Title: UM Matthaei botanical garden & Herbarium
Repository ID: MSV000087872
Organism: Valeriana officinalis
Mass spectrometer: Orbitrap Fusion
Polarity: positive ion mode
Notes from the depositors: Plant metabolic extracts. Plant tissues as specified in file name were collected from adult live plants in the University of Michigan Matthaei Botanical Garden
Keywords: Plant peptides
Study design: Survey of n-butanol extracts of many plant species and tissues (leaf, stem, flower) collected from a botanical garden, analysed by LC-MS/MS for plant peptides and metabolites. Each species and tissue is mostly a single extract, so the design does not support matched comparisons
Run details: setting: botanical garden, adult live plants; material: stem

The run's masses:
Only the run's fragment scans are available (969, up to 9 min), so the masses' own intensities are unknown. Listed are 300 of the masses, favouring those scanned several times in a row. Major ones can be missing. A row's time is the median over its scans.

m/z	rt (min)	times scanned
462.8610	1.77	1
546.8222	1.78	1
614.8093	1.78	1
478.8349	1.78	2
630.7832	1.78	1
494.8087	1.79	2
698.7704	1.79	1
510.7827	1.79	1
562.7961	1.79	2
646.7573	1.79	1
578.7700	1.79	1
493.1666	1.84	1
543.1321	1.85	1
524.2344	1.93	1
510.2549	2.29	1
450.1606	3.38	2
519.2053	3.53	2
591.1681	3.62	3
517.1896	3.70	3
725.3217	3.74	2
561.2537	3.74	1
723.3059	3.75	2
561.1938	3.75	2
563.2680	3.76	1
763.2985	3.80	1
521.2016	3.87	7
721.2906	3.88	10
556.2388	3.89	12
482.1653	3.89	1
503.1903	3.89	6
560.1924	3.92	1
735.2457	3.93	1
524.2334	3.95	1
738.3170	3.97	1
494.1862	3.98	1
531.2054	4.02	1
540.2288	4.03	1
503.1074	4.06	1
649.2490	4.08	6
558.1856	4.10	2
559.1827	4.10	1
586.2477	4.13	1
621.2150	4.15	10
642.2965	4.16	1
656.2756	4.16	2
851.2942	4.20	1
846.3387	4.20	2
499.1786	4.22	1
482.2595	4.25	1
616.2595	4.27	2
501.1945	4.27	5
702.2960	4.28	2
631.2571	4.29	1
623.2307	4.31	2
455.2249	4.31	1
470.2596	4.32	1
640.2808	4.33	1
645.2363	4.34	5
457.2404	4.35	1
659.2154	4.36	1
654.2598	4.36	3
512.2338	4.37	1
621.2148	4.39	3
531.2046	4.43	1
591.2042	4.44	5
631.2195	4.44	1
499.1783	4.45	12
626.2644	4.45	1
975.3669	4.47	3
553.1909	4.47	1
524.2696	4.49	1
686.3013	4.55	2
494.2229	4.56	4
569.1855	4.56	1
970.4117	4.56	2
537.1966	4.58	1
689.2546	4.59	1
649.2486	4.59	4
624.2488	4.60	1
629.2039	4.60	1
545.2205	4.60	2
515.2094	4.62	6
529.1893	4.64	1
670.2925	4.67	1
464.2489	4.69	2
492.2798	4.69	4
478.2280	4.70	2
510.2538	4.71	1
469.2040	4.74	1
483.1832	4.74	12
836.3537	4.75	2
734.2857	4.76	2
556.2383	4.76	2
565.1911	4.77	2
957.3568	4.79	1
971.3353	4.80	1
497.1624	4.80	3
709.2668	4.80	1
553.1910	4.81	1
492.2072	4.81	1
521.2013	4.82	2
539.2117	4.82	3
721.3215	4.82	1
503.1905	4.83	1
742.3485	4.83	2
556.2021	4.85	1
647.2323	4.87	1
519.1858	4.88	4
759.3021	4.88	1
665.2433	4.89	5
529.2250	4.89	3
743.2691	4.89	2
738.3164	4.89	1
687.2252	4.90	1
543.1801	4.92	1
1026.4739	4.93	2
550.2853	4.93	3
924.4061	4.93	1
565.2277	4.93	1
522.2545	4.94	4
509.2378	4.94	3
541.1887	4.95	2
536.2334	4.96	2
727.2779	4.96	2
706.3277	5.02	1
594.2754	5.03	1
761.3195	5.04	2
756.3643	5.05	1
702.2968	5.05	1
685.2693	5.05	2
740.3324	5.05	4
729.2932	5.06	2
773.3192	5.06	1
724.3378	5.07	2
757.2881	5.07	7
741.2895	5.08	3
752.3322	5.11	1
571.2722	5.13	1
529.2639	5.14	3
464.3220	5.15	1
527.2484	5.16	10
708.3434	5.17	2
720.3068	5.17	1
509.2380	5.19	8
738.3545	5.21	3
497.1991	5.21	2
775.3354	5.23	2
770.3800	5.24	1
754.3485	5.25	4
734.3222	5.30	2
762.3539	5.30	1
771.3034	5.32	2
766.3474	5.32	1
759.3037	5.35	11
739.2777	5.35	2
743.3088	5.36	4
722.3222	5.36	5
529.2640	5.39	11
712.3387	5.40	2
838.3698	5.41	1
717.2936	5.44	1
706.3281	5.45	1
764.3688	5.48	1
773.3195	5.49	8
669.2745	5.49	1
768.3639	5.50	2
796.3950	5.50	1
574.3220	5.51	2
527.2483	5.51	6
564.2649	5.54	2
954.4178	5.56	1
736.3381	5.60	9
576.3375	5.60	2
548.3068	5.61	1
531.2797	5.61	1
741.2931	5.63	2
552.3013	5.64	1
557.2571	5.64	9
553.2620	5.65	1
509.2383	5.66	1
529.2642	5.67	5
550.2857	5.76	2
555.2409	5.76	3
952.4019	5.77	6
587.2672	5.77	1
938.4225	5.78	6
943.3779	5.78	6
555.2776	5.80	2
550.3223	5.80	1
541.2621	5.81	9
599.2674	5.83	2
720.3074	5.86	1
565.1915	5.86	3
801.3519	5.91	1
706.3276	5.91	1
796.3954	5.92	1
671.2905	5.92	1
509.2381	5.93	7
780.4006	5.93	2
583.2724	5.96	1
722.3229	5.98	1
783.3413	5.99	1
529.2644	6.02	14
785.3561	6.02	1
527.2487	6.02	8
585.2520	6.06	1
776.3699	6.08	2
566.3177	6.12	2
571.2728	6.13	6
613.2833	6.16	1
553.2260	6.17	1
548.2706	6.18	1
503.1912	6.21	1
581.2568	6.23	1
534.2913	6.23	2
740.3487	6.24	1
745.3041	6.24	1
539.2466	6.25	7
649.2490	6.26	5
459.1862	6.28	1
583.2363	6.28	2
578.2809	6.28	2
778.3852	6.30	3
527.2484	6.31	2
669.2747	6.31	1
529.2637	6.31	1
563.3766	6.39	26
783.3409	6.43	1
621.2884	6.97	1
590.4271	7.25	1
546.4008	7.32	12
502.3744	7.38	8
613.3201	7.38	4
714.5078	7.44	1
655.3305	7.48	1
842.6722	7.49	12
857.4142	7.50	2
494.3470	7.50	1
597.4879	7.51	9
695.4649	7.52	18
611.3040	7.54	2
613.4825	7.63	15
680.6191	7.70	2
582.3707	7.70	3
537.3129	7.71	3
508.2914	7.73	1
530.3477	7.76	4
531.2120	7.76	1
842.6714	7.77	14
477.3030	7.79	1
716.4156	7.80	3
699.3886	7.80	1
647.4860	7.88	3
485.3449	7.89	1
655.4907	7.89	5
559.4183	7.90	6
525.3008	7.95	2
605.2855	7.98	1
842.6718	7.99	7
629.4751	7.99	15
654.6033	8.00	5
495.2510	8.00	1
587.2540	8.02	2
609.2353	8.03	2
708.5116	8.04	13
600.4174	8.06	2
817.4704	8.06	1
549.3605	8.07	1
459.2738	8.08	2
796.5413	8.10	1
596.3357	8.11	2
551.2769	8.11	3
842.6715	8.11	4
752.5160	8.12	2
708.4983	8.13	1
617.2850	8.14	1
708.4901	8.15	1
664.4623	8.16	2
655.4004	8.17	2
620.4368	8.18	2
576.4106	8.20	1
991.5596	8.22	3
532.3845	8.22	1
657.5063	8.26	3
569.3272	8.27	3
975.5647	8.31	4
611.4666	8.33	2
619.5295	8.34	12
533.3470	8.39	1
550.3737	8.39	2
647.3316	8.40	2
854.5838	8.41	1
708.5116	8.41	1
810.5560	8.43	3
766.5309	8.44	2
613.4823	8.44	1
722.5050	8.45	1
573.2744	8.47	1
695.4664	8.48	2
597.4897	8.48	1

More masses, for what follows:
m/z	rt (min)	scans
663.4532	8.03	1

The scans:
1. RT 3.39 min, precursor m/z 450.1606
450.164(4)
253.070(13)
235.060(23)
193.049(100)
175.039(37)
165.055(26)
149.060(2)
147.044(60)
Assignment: C18H24O12, seen as [M+NH4]+. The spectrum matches Asperulosidic acid, CC(=O)OCC1=CC(O)C2C(C(=O)O)=COC(OC3OC(CO)C(O)C(O)C3O)C12 (MSI level 2). Stereochemistry is not determined.
Annotated peaks: m/z 450.164 precursor | m/z 253.070 C12H13O6+ | m/z 235.060 C12H11O5+ | m/z 193.049 C10H9O4+ | m/z 175.039 C10H7O3+ | m/z 165.055 C9H9O3+ | m/z 147.044 C9H7O2+

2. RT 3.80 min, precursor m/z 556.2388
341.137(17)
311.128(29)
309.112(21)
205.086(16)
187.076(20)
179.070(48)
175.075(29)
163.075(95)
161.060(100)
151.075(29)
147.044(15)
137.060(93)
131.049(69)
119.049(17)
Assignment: [M+NH4]+ of C26H34O12; a weak lead is COc1cc(C(OC2OC(CO)C(O)C(O)C2O)C(CO)Oc2ccc(C=CCO)cc2OC)ccc1O or something close to it.
Annotated peaks: m/z 205.086 C12H13O3+ | m/z 187.076 C12H11O2+ | m/z 179.070 C10H11O3+ | m/z 175.075 C11H11O2+ | m/z 163.075 C10H11O2+ | m/z 161.060 C10H9O2+ | m/z 151.075 C9H11O2+ | m/z 147.044 C9H7O2+ | m/z 137.060 C8H9O2+ | m/z 131.049 C9H7O+ | m/z 119.049 C8H7O+

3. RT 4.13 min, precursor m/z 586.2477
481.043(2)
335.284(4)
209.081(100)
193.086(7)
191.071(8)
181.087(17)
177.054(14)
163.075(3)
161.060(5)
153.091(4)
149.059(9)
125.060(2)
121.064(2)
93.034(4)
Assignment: [M+NH4]+ of C27H36O13; a weak lead is Citrusin B, COc1cc(C(O)C(CO)Oc2c(OC)cc(C=CCO)cc2OC)ccc1OC1OC(CO)C(O)C(O)C1O or something close to it.
Annotated peaks: m/z 209.081 C11H13O4+ | m/z 193.086 C11H13O3+ | m/z 191.071 C11H11O3+ | m/z 181.087 C10H13O3+ | m/z 177.054 C10H9O3+ | m/z 161.060 C10H9O2+ | m/z 153.091 C9H13O2+ | m/z 149.059 C9H9O2+
Possible structures for C27H36O13 [M+NH4]+ (probability): Citrusin B, COc1cc(C(O)C(CO)Oc2c(OC)cc(C=CCO)cc2OC)ccc1OC1OC(CO)C(O)C(O)C1O 0.30 | Guaiacylglycerol beta-sinapyl ether 7-O-glucoside, COc1cc(C(OC2OC(CO)C(O)C(O)C2O)C(CO)Oc2c(OC)cc(C=CCO)cc2OC)ccc1O 0.11 | COc1cc(C(O)C(CO)Oc2c(OC)cc(C=CCOC3OC(CO)C(O)C(O)C3O)cc2OC)ccc1O 0.03 | other 0.56

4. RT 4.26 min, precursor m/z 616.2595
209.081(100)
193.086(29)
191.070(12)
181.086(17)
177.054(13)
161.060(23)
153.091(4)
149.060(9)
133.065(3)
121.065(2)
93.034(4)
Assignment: [M+NH4]+ of C28H38O14; a weak lead is COc1cc(C=CCO)cc(OC)c1OC(CO)C(O)c1cc(OC)c(OC2OC(CO)C(O)C(O)C2O)c(OC)c1 or something close to it.
Annotated peaks: m/z 209.081 C11H13O4+ | m/z 193.086 C11H13O3+ | m/z 191.070 C11H11O3+ | m/z 181.086 C10H13O3+ | m/z 177.054 C10H9O3+ | m/z 161.060 C10H9O2+ | m/z 153.091 C9H13O2+ | m/z 149.060 C9H9O2+
Possible structures for C28H38O14 [M+NH4]+ (probability): COc1cc(C=CCO)cc(OC)c1OC(CO)C(O)c1cc(OC)c(OC2OC(CO)C(O)C(O)C2O)c(OC)c1 0.11 | COc1cc(C(O)C(COC2OC(CO)C(O)C(O)C2O)Oc2c(OC)cc(C=CCO)cc2OC)cc(OC)c1O 0.09 | COc1cc(C(O)C(CO)Oc2c(OC)cc(C=CCOC3OC(CO)C(O)C(O)C3O)cc2OC)cc(OC)c1O 0.04 | COc1cc(C(O)C(COC2C(O)OC(CO)C(O)C2O)Oc2c(OC)cc(C=CCO)cc2OC)cc(OC)c1O 0.03 | other 0.73

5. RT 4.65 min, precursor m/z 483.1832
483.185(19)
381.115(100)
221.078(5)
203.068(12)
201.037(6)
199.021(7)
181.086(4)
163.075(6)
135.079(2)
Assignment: Ion C21H32NaO11+, likely [M+Na]+ of C21H32O11; structure open.
Annotated peaks: m/z 483.185 precursor | m/z 381.115 C16H22NaO9+ | m/z 221.078 C10H14NaO4+ | m/z 203.068 C10H12NaO3+ | m/z 201.037 C6H10NaO6+ | m/z 199.021 C6H8NaO6+ | m/z 163.075 C10H11O2+
Possible structures for C21H32O11 [M+Na]+ (probability): CC(C)CC(=O)OC1OC=C(COC2OC(CO)C(O)C(=O)C2O)C2CC(O)C(C)(O)C12 (in silico) 0.08 | CC(C)CC(=O)OC1OC=C(COC2OC(CO)C(O)C(=O)C2O)C2CC(O)C(CO)C12 (in silico) 0.04 | CC(C)CC(=O)OC1OC=C(COC2OC(CO)C(O)C(=O)C2O)C2CCC(O)(CO)C12 (in silico) 0.04 | other 0.84

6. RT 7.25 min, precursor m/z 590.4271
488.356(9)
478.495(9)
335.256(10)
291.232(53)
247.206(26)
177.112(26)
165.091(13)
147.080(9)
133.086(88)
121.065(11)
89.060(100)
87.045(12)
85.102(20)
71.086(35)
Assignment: [M+NH4]+ of C31H56O9; a weak lead is CCCCCCCCCc1ccc(OCCOCCOCCOCCOCCOCCOCCOCCO)cc1 or something close to it.
Annotated peaks: m/z 291.232 C19H31O2+ | m/z 247.206 C17H27O+ | m/z 165.091 C10H13O2+ | m/z 147.080 C10H11O+ | m/z 121.065 C8H9O+ | m/z 87.045 C4H7O2+ | m/z 85.102 C6H13+ | m/z 71.086 C5H11+
Possible structures for C31H56O9 [M+NH4]+ (probability): CCCCCCCCCc1ccc(OCCOCCOCCOCCOCCOCCOCCOCCO)cc1 0.42 | CCCCCCC(C)(C)c1ccc(OCCOCCOCCOCCOCCOCCOCCOCCO)cc1 0.07 | CCC(C)CCC(CC)c1ccc(OCCOCCOCCOCCOCCOCCOCCOCCO)cc1 0.03 | other 0.48

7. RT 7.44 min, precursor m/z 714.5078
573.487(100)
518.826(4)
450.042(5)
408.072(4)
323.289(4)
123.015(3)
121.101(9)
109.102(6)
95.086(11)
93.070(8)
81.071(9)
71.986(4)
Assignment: Lipid: PE 34:3 (C39H72NO8P, [M+H]+).
Annotated peaks: m/z 573.487 C37H65O4+ | m/z 121.101 C9H13+ | m/z 109.102 C8H13+ | m/z 95.086 C7H11+ | m/z 93.070 C7H9+ | m/z 81.071 C6H9+

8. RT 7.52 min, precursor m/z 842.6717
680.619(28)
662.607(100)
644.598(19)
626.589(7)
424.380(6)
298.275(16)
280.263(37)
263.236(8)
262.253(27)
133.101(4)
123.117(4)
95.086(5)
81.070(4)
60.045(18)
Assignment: Likely the lipid HexCer 42:2;O4 (C48H91NO10, [M+H]+).
Annotated peaks: m/z 680.619 C42H82NO5+ | m/z 662.607 C42H80NO4+ | m/z 644.598 C42H78NO3+ | m/z 424.380 C26H50NO3+ | m/z 298.275 C18H36NO2+ | m/z 280.263 C18H34NO+ | m/z 262.253 C18H32N+ | m/z 133.101 C10H13+ | m/z 123.117 C9H15+ | m/z 95.086 C7H11+ | m/z 81.070 C6H9+ | m/z 60.045 C2H6NO+

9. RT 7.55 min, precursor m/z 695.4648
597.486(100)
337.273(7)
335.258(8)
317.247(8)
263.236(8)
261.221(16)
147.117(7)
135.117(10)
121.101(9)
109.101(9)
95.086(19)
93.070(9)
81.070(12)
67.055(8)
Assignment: Ion C39H68O8P+, likely [M+H]+ of C39H67O8P; structure open. Class: Glycerophospholipids.
Annotated peaks: m/z 597.486 C39H65O4+ (loss of H3PO4) | m/z 337.273 C21H37O3+ | m/z 335.258 C21H35O3+ | m/z 317.247 C21H33O2+ | m/z 261.221 C18H29O+ | m/z 147.117 C11H15+ | m/z 135.117 C10H15+ | m/z 121.101 C9H13+ | m/z 109.101 C8H13+ | m/z 95.086 C7H11+ | m/z 93.070 C7H9+ | m/z 81.070 C6H9+ | m/z 67.055 C5H7+

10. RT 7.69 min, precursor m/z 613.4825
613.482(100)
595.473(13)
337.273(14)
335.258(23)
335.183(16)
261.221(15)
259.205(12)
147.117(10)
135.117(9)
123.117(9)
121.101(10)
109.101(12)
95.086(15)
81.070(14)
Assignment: Ion C39H65O5+, likely [M+H]+ of C39H64O5; structure open. Class: Glycerolipids.
Annotated peaks: m/z 613.482 precursor | m/z 595.473 C39H63O4+ (loss of H2O) | m/z 337.273 C21H37O3+ | m/z 335.258 C21H35O3+ | m/z 261.221 C18H29O+ | m/z 259.205 C18H27O+ | m/z 147.117 C11H15+ | m/z 135.117 C10H15+ | m/z 123.117 C9H15+ | m/z 121.101 C9H13+ | m/z 109.101 C8H13+ | m/z 95.086 C7H11+ | m/z 81.070 C6H9+

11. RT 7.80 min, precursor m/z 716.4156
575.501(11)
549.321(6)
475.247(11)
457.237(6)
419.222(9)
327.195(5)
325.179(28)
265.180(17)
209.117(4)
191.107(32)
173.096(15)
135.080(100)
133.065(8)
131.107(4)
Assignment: [M+NH4]+ of C43H54O8; a weak lead is CCCCOCC(O)COc1ccc(C(C)(C)c2ccc(OCC(O)COc3ccc(C(C)(C)c4ccc(OCC5CO5)cc4)cc3)cc2)cc1 or something close to it.
Annotated peaks: m/z 549.321 C34H45O6+ | m/z 475.247 C30H35O5+ | m/z 457.237 C30H33O4+ | m/z 419.222 C27H31O4+ | m/z 327.195 C21H27O3+ | m/z 325.179 C21H25O3+ | m/z 265.180 C16H25O3+ | m/z 209.117 C12H17O3+ | m/z 191.107 C12H15O2+ | m/z 173.096 C12H13O+ | m/z 135.080 C9H11O+ | m/z 133.065 C9H9O+
Possible structures for C43H54O8 [M+NH4]+ (probability): CCCCOCC(O)COc1ccc(C(C)(C)c2ccc(OCC(O)COc3ccc(C(C)(C)c4ccc(OCC5CO5)cc4)cc3)cc2)cc1 0.37 | CC(C)COCC(O)COc1ccc(C(C)(C)c2ccc(OCC(O)COc3ccc(C(C)(C)c4ccc(OCC5CO5)cc4)cc3)cc2)cc1 0.15 | other 0.48

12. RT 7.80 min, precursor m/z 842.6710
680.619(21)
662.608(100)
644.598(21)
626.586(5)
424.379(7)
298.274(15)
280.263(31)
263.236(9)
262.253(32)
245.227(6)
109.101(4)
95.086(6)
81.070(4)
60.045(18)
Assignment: Likely the lipid HexCer 42:2;O4 (C48H91NO10, [M+H]+).
Annotated peaks: m/z 680.619 C42H82NO5+ | m/z 662.608 C42H80NO4+ | m/z 644.598 C42H78NO3+ | m/z 424.379 C26H50NO3+ | m/z 298.274 C18H36NO2+ | m/z 280.263 C18H34NO+ | m/z 263.236 C18H31O+ | m/z 262.253 C18H32N+ | m/z 245.227 C18H29+ | m/z 109.101 C8H13+ | m/z 95.086 C7H11+ | m/z 60.045 C2H6NO+

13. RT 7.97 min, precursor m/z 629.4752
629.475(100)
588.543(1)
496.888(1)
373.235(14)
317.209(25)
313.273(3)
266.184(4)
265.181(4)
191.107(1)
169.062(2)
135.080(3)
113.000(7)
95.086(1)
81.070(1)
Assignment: Ion C37H66NaO6+, likely [M+Na]+ of C37H66O6; structure open.
Annotated peaks: m/z 629.475 precursor | m/z 373.235 C21H34NaO4+ | m/z 317.209 C18H30NaO3+ | m/z 313.273 C19H37O3+ | m/z 265.181 C16H25O3+ | m/z 191.107 C12H15O2+ | m/z 169.062 C10H10NaO+ | m/z 135.080 C9H11O+ | m/z 95.086 C7H11+

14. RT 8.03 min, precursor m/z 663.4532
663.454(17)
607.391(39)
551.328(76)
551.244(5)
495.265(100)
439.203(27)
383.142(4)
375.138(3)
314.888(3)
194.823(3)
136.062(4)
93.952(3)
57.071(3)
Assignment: Putatively Tris(2,4-di-tert-butylphenyl)phosphate (C42H63O4P, [M+H]+): CC(C)(C)c1ccc(OP(=O)(Oc2ccc(C(C)(C)C)cc2C(C)(C)C)Oc2ccc(C(C)(C)C)cc2C(C)(C)C)c(C(C)(C)C)c1.
Annotated peaks: m/z 663.454 precursor | m/z 607.391 C38H56O4P+ (loss of C4H8) | m/z 551.328 C34H48O4P+ | m/z 495.265 C30H40O4P+ | m/z 439.203 C26H32O4P+ | m/z 383.142 C22H24O4P+

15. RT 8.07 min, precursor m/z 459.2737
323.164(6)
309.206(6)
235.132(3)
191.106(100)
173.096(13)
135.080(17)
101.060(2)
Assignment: Likely CCCCOCCOCC(O)COc1ccc(C(C)(C)c2ccc(OCC3CO3)cc2)cc1 (C27H38O6, [M+H]+).
Annotated peaks: m/z 309.206 C18H29O4+ | m/z 191.106 C12H15O2+ | m/z 173.096 C12H13O+ | m/z 135.080 C9H11O+
Possible structures for C27H38O6 [M+H]+ (probability): CCCCOCCOCC(O)COc1ccc(C(C)(C)c2ccc(OCC3CO3)cc2)cc1 0.71 | other 0.29

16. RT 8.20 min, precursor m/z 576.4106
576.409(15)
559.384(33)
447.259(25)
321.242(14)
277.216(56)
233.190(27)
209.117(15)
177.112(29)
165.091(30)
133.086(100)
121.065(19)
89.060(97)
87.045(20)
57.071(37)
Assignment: Tentatively Anapoe-X-114, CC(C)(C)CC(C)(C)c1ccc(OCCOCCOCCOCCOCCOCCOCCOCCO)cc1 (C30H54O9, [M+NH4]+).
Annotated peaks: m/z 576.409 precursor | m/z 559.384 C30H55O9+ (loss of NH3) | m/z 447.259 C22H39O9+ | m/z 277.216 C18H29O2+ | m/z 233.190 C16H25O+ | m/z 209.117 C12H17O3+ | m/z 177.112 C8H17O4+ | m/z 165.091 C10H13O2+ | m/z 133.086 C6H13O3+ | m/z 121.065 C8H9O+ | m/z 89.060 C4H9O2+ | m/z 87.045 C4H7O2+ | m/z 57.071 C4H9+
Possible structures for C30H54O9 [M+NH4]+ (probability): Anapoe-X-114, CC(C)(C)CC(C)(C)c1ccc(OCCOCCOCCOCCOCCOCCOCCOCCO)cc1 0.54 | CCCCCCCCc1ccc(OCCOCCOCCOCCOCCOCCOCCOCCO)cc1 0.11 | other 0.35

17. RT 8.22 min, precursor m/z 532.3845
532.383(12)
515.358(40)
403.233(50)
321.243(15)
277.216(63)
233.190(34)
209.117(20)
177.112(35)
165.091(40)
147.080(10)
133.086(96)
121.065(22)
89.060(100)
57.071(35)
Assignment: Likely CC(C)(C)CC(C)(C)c1ccc(OCCOCCOCCOCCOCCOCCOCCO)cc1 (C28H50O8, [M+NH4]+).
Annotated peaks: m/z 532.383 precursor | m/z 515.358 C28H51O8+ (loss of NH3) | m/z 403.233 C20H35O8+ | m/z 277.216 C18H29O2+ | m/z 233.190 C16H25O+ | m/z 209.117 C12H17O3+ | m/z 165.091 C10H13O2+ | m/z 147.080 C10H11O+ | m/z 121.065 C8H9O+ | m/z 57.071 C4H9+
Possible structures for C28H50O8 [M+NH4]+ (probability): CC(C)(C)CC(C)(C)c1ccc(OCCOCCOCCOCCOCCOCCOCCO)cc1 0.79 | other 0.21

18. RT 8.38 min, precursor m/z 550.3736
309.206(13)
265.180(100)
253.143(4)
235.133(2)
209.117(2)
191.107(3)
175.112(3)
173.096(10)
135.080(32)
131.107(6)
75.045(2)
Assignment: Tentatively CCCCOCCOCC(O)COc1ccc(C(C)(C)c2ccc(OCC(O)COCCCC)cc2)cc1 (C31H48O7, [M+NH4]+). Class: Benzene and substituted derivatives.
Annotated peaks: m/z 309.206 C18H29O4+ | m/z 265.180 C16H25O3+ | m/z 253.143 C14H21O4+ | m/z 173.096 C12H13O+ | m/z 135.080 C9H11O+ | m/z 131.107 C7H15O2+
Possible structures for C31H48O7 [M+NH4]+ (probability): CCCCOCCOCC(O)COc1ccc(C(C)(C)c2ccc(OCC(O)COCCCC)cc2)cc1 0.65 | CC(C)COCCOCC(O)COc1ccc(C(C)(C)c2ccc(OCC(O)COCC(C)C)cc2)cc1 (in silico) 0.03 | other 0.32

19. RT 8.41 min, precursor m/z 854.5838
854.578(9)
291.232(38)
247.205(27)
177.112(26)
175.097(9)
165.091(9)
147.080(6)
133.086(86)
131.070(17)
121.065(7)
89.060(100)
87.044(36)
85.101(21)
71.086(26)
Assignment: [M+NH4]+ of C43H80O15; a weak lead is CCCCCCCCCc1ccc(OCCOCCOCCOCCOCCOCCOCCOCCOCCOCCOCCOCCOCCOCCO)cc1 or something close to it.
Annotated peaks: m/z 854.578 precursor | m/z 291.232 C19H31O2+ | m/z 247.205 C17H27O+ | m/z 177.112 C8H17O4+ | m/z 175.097 C8H15O4+ | m/z 165.091 C10H13O2+ | m/z 147.080 C10H11O+ | m/z 133.086 C6H13O3+ | m/z 131.070 C6H11O3+ | m/z 121.065 C8H9O+ | m/z 89.060 C4H9O2+ | m/z 87.044 C4H7O2+ | m/z 85.101 C6H13+ | m/z 71.086 C5H11+
Possible structures for C43H80O15 [M+NH4]+ (probability): CCCCCCCCCc1ccc(OCCOCCOCCOCCOCCOCCOCCOCCOCCOCCOCCOCCOCCOCCO)cc1 0.33 | CCC(C)CCC(CC)c1ccc(OCCOCCOCCOCCOCCOCCOCCOCCOCCOCCOCCOCCOCCOCCO)cc1 0.06 | CCCCCCC(C)(C)c1ccc(OCCOCCOCCOCCOCCOCCOCCOCCOCCOCCOCCOCCOCCOCCO)cc1 0.04 | other 0.57

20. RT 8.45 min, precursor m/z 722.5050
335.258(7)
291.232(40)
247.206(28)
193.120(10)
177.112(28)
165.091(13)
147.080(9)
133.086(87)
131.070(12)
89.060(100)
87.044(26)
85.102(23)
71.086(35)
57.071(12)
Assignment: [M+NH4]+ of C37H68O12; a weak lead is CCCCCCCCCc1ccc(OCCOCCOCCOCCOCCOCCOCCOCCOCCOCCOCCO)cc1 or something close to it. Class: Phenol ethers.
Annotated peaks: m/z 335.258 C21H35O3+ | m/z 291.232 C19H31O2+ | m/z 247.206 C17H27O+ | m/z 177.112 C8H17O4+ | m/z 165.091 C10H13O2+ | m/z 147.080 C10H11O+ | m/z 133.086 C6H13O3+ | m/z 131.070 C6H11O3+ | m/z 89.060 C4H9O2+ | m/z 87.044 C4H7O2+ | m/z 85.102 C6H13+ | m/z 71.086 C5H11+ | m/z 57.071 C4H9+
Possible structures for C37H68O12 [M+NH4]+ (probability): CCCCCCCCCc1ccc(OCCOCCOCCOCCOCCOCCOCCOCCOCCOCCOCCO)cc1 0.37 | CCCCCCC(C)(C)c1ccc(OCCOCCOCCOCCOCCOCCOCCOCCOCCOCCOCCO)cc1 0.11 | CCC(C)CCC(CC)c1ccc(OCCOCCOCCOCCOCCOCCOCCOCCOCCOCCOCCO)cc1 0.06 | other 0.46

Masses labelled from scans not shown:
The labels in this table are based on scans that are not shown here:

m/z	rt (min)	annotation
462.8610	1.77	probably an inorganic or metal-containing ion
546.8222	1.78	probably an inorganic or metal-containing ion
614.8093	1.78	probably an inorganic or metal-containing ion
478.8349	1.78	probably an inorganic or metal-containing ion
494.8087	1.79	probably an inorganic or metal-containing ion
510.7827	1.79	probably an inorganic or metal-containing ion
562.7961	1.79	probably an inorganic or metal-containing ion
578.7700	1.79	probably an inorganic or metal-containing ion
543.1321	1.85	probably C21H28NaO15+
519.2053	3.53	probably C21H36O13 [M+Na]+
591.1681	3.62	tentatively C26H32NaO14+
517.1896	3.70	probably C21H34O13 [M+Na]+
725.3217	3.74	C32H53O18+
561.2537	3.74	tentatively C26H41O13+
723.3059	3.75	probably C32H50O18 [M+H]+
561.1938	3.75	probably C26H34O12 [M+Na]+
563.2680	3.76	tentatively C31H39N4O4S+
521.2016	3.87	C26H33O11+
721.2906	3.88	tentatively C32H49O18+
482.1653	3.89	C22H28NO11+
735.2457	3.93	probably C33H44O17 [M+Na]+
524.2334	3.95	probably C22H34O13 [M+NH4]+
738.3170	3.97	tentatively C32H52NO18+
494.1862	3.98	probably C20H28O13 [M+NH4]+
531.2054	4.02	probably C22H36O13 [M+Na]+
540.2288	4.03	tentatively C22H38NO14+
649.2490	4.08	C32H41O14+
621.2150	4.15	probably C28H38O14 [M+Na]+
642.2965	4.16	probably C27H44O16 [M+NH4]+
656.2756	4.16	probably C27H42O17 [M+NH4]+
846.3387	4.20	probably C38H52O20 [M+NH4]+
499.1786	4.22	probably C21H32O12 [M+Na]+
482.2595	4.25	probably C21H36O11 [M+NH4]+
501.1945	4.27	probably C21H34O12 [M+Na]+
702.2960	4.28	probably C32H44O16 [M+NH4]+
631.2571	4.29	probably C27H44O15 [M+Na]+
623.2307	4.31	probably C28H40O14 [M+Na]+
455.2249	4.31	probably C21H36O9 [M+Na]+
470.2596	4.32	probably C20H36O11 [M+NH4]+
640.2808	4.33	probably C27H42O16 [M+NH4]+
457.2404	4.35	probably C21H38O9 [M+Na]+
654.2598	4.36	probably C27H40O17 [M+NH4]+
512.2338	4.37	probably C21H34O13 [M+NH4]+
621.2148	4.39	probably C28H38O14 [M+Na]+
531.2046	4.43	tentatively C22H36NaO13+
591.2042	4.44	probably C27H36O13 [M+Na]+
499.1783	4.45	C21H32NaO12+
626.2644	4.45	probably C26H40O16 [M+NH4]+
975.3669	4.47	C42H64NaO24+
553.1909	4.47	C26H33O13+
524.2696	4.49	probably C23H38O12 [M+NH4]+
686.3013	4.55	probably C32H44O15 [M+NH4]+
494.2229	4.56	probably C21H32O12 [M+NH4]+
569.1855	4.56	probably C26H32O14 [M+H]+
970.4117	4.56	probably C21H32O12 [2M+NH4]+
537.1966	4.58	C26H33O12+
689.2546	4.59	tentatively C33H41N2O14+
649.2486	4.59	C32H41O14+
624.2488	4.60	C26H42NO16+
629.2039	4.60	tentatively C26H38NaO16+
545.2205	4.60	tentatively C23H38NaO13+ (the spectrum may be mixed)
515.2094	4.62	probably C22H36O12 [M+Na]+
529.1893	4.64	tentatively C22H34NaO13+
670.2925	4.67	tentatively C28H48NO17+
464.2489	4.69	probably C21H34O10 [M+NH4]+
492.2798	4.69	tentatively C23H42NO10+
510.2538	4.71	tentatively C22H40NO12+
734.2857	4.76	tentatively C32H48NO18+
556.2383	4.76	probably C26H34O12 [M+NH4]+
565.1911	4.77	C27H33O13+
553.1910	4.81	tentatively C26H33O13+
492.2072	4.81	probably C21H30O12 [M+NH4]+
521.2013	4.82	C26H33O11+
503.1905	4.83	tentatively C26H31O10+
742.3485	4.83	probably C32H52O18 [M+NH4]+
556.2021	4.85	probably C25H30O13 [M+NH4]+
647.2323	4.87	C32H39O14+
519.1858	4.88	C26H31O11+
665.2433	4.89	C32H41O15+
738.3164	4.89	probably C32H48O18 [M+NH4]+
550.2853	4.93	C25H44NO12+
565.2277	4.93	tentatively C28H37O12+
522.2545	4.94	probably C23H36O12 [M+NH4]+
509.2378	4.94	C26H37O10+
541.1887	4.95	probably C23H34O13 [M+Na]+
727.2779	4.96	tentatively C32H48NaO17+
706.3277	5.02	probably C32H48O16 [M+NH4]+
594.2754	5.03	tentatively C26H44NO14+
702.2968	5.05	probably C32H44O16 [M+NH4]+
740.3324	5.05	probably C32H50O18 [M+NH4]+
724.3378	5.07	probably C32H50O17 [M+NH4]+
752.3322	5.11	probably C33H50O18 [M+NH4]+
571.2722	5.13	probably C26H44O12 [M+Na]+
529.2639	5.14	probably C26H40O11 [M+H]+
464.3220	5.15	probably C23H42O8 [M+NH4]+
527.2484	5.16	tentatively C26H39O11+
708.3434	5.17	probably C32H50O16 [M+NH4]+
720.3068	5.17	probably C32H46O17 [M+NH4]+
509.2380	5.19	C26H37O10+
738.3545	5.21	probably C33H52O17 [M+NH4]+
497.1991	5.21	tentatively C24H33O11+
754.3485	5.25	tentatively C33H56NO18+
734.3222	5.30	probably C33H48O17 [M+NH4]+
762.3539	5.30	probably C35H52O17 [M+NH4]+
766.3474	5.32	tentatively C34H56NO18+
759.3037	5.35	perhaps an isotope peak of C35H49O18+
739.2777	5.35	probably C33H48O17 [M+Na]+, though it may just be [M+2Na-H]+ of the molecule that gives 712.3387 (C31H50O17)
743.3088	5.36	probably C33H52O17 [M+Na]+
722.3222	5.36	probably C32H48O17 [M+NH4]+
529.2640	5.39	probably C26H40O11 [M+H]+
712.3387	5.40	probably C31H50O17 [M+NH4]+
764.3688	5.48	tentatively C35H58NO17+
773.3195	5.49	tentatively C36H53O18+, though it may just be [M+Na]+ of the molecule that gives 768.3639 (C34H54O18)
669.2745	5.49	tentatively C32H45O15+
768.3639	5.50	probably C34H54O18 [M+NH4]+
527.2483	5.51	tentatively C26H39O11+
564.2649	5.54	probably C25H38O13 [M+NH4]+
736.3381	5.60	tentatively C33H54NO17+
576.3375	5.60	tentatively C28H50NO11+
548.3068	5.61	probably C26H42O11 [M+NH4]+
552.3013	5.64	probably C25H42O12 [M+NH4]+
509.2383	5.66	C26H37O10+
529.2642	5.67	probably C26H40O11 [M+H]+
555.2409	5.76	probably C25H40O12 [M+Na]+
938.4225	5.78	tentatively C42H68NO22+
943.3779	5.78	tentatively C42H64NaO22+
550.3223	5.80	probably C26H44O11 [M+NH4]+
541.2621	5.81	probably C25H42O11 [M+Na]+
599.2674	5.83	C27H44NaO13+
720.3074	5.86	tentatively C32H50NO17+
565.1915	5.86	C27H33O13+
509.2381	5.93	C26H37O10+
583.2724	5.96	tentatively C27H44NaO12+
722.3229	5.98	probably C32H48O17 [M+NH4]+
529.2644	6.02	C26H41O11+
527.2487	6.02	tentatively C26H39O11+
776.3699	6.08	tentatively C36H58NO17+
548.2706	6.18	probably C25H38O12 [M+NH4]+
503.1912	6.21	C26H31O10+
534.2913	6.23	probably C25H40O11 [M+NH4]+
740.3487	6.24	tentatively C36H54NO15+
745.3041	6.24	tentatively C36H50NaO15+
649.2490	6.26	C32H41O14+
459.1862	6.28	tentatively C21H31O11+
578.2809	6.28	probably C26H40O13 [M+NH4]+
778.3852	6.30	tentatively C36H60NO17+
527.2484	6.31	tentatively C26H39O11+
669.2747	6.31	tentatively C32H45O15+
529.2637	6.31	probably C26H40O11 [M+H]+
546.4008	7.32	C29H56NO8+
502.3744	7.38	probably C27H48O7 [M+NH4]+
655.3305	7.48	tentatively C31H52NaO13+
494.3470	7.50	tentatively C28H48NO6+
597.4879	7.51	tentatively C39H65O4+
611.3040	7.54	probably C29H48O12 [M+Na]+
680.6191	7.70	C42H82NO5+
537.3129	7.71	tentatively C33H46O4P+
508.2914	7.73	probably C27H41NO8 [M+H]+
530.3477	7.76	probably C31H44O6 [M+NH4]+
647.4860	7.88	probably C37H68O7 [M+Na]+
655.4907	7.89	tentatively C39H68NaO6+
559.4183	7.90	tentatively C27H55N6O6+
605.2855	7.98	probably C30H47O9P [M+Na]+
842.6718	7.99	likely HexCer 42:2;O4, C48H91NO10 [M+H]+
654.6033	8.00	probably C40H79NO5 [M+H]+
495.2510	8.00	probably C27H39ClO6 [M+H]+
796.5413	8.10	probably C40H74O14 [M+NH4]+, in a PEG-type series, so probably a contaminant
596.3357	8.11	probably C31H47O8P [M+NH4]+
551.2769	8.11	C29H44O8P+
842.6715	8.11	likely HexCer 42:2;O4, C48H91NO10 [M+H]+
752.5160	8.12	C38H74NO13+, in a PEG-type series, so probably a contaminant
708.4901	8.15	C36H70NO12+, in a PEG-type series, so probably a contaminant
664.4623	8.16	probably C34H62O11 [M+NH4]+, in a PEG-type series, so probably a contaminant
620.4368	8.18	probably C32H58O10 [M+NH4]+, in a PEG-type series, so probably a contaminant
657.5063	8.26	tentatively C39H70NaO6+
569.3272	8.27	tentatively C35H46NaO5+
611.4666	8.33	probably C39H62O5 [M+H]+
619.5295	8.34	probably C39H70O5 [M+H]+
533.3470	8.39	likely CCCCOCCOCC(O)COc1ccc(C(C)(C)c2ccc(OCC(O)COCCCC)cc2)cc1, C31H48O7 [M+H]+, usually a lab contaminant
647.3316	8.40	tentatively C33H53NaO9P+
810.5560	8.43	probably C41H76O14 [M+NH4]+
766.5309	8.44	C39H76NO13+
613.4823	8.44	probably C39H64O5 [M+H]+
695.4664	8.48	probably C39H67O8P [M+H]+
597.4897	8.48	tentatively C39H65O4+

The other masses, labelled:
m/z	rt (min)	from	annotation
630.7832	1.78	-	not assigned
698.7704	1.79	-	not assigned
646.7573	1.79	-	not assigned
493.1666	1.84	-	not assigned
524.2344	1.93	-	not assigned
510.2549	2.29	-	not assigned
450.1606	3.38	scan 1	putatively Asperulosidic acid or an isomer, C18H24O12 [M+NH4]+
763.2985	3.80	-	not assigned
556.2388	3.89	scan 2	tentatively COc1cc(C(OC2OC(CO)C(O)C(O)C2O)C(CO)Oc2ccc(C=CCO)cc2OC)ccc1O or an isomer, C26H34O12 [M+NH4]+
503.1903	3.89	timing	probably [M+H-2H2O]+ of the molecule that gives 556.2388 (C26H34O12)
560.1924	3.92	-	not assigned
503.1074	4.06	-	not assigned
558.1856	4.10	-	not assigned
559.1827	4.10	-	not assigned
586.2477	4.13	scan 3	tentatively Citrusin B or an isomer, C27H36O13 [M+NH4]+
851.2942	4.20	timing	probably [M+Na]+ of the molecule that gives 846.3387 (C38H52O20)
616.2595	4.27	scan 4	tentatively COc1cc(C=CCO)cc(OC)c1OC(CO)C(O)c1cc(OC)c(OC2OC(CO)C(O)C(O)C2O)c(OC)c1 or an isomer, C28H38O14 [M+NH4]+
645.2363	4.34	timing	probably [M+Na]+ of the molecule that gives 640.2808 (C27H42O16)
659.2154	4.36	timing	probably [M+Na]+ of the molecule that gives 654.2598 (C27H40O17)
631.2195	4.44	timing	probably [M+Na]+ of the molecule that gives 626.2644 (C26H40O16)
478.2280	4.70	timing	probably [M+NH4]+ of the molecule that gives 483.1832 (C21H32O11)
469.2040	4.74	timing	probably [M+Na]+ of the molecule that gives 464.2489 (C21H34O10)
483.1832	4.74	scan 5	probably C21H32O11 [M+Na]+
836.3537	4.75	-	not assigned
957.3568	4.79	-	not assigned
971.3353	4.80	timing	probably [2M+Na]+ of the molecule that gives 492.2072 (C21H30O12)
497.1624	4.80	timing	probably [M+Na]+ of the molecule that gives 492.2072 (C21H30O12)
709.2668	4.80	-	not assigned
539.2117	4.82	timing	probably [M+H]+ of the molecule that gives 556.2383 (C26H34O12)
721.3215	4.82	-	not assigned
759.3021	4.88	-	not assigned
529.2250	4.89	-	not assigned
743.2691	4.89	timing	probably [M+Na]+ of the molecule that gives 738.3164 (C32H48O18)
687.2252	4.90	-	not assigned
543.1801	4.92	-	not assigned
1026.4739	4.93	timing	probably [2M+NH4]+ of the molecule that gives 522.2545 (C23H36O12)
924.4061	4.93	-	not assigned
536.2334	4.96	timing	probably [M+NH4]+ of the molecule that gives 541.1887 (C23H34O13)
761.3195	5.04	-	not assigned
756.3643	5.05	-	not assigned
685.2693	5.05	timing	probably [M+H]+ of the molecule that gives 702.2968 (C32H44O16)
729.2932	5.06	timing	probably [M+Na]+ of the molecule that gives 724.3378 (C32H50O17)
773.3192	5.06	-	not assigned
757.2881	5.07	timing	probably [M+Na]+ of the molecule that gives 752.3322 (C33H50O18)
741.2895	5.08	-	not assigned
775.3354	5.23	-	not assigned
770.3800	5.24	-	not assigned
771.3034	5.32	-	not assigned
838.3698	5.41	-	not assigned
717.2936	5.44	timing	probably [M+Na]+ of the molecule that gives 712.3387 (C31H50O17)
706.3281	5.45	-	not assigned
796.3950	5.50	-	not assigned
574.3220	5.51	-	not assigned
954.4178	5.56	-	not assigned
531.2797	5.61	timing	probably [M+H]+ of the molecule that gives 548.3068 (C26H42O11)
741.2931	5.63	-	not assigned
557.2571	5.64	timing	probably [M+Na]+ of the molecule that gives 552.3013 (C25H42O12)
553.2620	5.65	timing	probably [M+Na]+ of the molecule that gives 548.3068 (C26H42O11)
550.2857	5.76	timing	probably [M+NH4]+ of the molecule that gives 555.2409 (C25H40O12)
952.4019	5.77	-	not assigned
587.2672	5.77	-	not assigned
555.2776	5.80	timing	probably [M+Na]+ of the molecule that gives 550.3223 (C26H44O11)
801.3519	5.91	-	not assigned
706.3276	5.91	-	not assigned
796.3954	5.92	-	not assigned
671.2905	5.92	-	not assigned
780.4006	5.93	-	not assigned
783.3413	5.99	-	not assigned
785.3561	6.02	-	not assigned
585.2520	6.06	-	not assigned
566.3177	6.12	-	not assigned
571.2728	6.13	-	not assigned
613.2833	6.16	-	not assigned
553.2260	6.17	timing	probably [M+Na]+ of the molecule that gives 548.2706 (C25H38O12)
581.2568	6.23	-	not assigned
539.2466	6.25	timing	probably [M+Na]+ of the molecule that gives 534.2913 (C25H40O11)
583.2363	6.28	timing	probably [M+Na]+ of the molecule that gives 578.2809 (C26H40O13)
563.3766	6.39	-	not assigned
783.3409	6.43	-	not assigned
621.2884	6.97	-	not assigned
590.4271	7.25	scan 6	tentatively CCCCCCCCCc1ccc(OCCOCCOCCOCCOCCOCCOCCOCCO)cc1 or an isomer, C31H56O9 [M+NH4]+, usually a lab contaminant
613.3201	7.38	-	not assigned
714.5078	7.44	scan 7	PE 34:3, C39H72NO8P [M+H]+
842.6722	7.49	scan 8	likely HexCer 42:2;O4, C48H91NO10 [M+H]+
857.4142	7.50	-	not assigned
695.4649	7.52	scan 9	probably C39H67O8P [M+H]+
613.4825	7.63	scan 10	probably C39H64O5 [M+H]+
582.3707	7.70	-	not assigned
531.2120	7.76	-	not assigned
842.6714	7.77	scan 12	likely HexCer 42:2;O4, C48H91NO10 [M+H]+
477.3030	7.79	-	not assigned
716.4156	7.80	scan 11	tentatively CCCCOCC(O)COc1ccc(C(C)(C)c2ccc(OCC(O)COc3ccc(C(C)(C)c4ccc(OCC5CO5)cc4)cc3)cc2)cc1 or an isomer, C43H54O8 [M+NH4]+
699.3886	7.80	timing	probably [M+H]+ of the molecule that gives 716.4156 (C43H54O8)
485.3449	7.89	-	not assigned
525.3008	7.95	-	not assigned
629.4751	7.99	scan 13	probably C37H66O6 [M+Na]+
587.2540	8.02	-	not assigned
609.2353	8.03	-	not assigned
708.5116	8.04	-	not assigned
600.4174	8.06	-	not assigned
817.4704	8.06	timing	probably [M+K]+ of the molecule that gives 796.5413 (C40H74O14), in a PEG-type series, so probably a contaminant
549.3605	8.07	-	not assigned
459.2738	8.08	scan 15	likely CCCCOCCOCC(O)COc1ccc(C(C)(C)c2ccc(OCC3CO3)cc2)cc1, C27H38O6 [M+H]+, usually a lab contaminant
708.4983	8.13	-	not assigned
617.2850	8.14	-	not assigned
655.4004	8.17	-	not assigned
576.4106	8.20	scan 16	tentatively Anapoe-X-114, C30H54O9 [M+NH4]+, usually a lab contaminant
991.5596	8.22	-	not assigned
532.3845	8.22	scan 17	likely CC(C)(C)CC(C)(C)c1ccc(OCCOCCOCCOCCOCCOCCOCCO)cc1, C28H50O8 [M+NH4]+, usually a lab contaminant
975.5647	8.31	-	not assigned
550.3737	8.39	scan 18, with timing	probably [M+NH4]+ of the molecule that gives 533.3470 (C31H48O7), usually a lab contaminant
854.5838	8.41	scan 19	tentatively CCCCCCCCCc1ccc(OCCOCCOCCOCCOCCOCCOCCOCCOCCOCCOCCOCCOCCOCCO)cc1 or an isomer, C43H80O15 [M+NH4]+, usually a lab contaminant
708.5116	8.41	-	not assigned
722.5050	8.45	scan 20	tentatively CCCCCCCCCc1ccc(OCCOCCOCCOCCOCCOCCOCCOCCOCCOCCOCCO)cc1 or an isomer, C37H68O12 [M+NH4]+, usually a lab contaminant
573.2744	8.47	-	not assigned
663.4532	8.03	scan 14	putatively Tris(2,4-di-tert-butylphenyl)phosphate, C42H63O4P [M+H]+, usually a lab contaminant

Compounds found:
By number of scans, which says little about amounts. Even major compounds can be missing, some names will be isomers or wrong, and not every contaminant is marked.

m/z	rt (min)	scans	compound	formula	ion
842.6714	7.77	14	likely HexCer 42:2;O4	C48H91NO10	[M+H]+
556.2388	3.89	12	tentatively COc1cc(C(OC2OC(CO)C(O)C(O)C2O)C(CO)Oc2ccc(C=CCO)cc2OC)ccc1O or an isomer	C26H34O12	[M+NH4]+
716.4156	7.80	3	tentatively CCCCOCC(O)COc1ccc(C(C)(C)c2ccc(OCC(O)COc3ccc(C(C)(C)c4ccc(OCC5CO5)cc4)cc3)cc2)cc1 or an isomer	C43H54O8	[M+NH4]+
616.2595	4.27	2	tentatively COc1cc(C=CCO)cc(OC)c1OC(CO)C(O)c1cc(OC)c(OC2OC(CO)C(O)C(O)C2O)c(OC)c1 or an isomer	C28H38O14	[M+NH4]+
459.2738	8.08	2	likely CCCCOCCOCC(O)COc1ccc(C(C)(C)c2ccc(OCC3CO3)cc2)cc1, usually a lab contaminant	C27H38O6	[M+H]+
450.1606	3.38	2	putatively Asperulosidic acid or an isomer	C18H24O12	[M+NH4]+
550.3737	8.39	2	likely CCCCOCCOCC(O)COc1ccc(C(C)(C)c2ccc(OCC(O)COCCCC)cc2)cc1, usually a lab contaminant	C31H48O7	probably [M+NH4]+
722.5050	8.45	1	tentatively CCCCCCCCCc1ccc(OCCOCCOCCOCCOCCOCCOCCOCCOCCOCCOCCO)cc1 or an isomer, usually a lab contaminant	C37H68O12	[M+NH4]+
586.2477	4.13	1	tentatively Citrusin B or an isomer	C27H36O13	[M+NH4]+
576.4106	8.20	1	tentatively Anapoe-X-114, usually a lab contaminant	C30H54O9	[M+NH4]+
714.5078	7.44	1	PE 34:3	C39H72NO8P	[M+H]+
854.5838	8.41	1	tentatively CCCCCCCCCc1ccc(OCCOCCOCCOCCOCCOCCOCCOCCOCCOCCOCCOCCOCCOCCO)cc1 or an isomer, usually a lab contaminant	C43H80O15	[M+NH4]+
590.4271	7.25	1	tentatively CCCCCCCCCc1ccc(OCCOCCOCCOCCOCCOCCOCCOCCO)cc1 or an isomer, usually a lab contaminant	C31H56O9	[M+NH4]+
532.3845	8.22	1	likely CC(C)(C)CC(C)(C)c1ccc(OCCOCCOCCOCCOCCOCCOCCO)cc1, usually a lab contaminant	C28H50O8	[M+NH4]+
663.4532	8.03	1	putatively Tris(2,4-di-tert-butylphenyl)phosphate, usually a lab contaminant	C42H63O4P	[M+H]+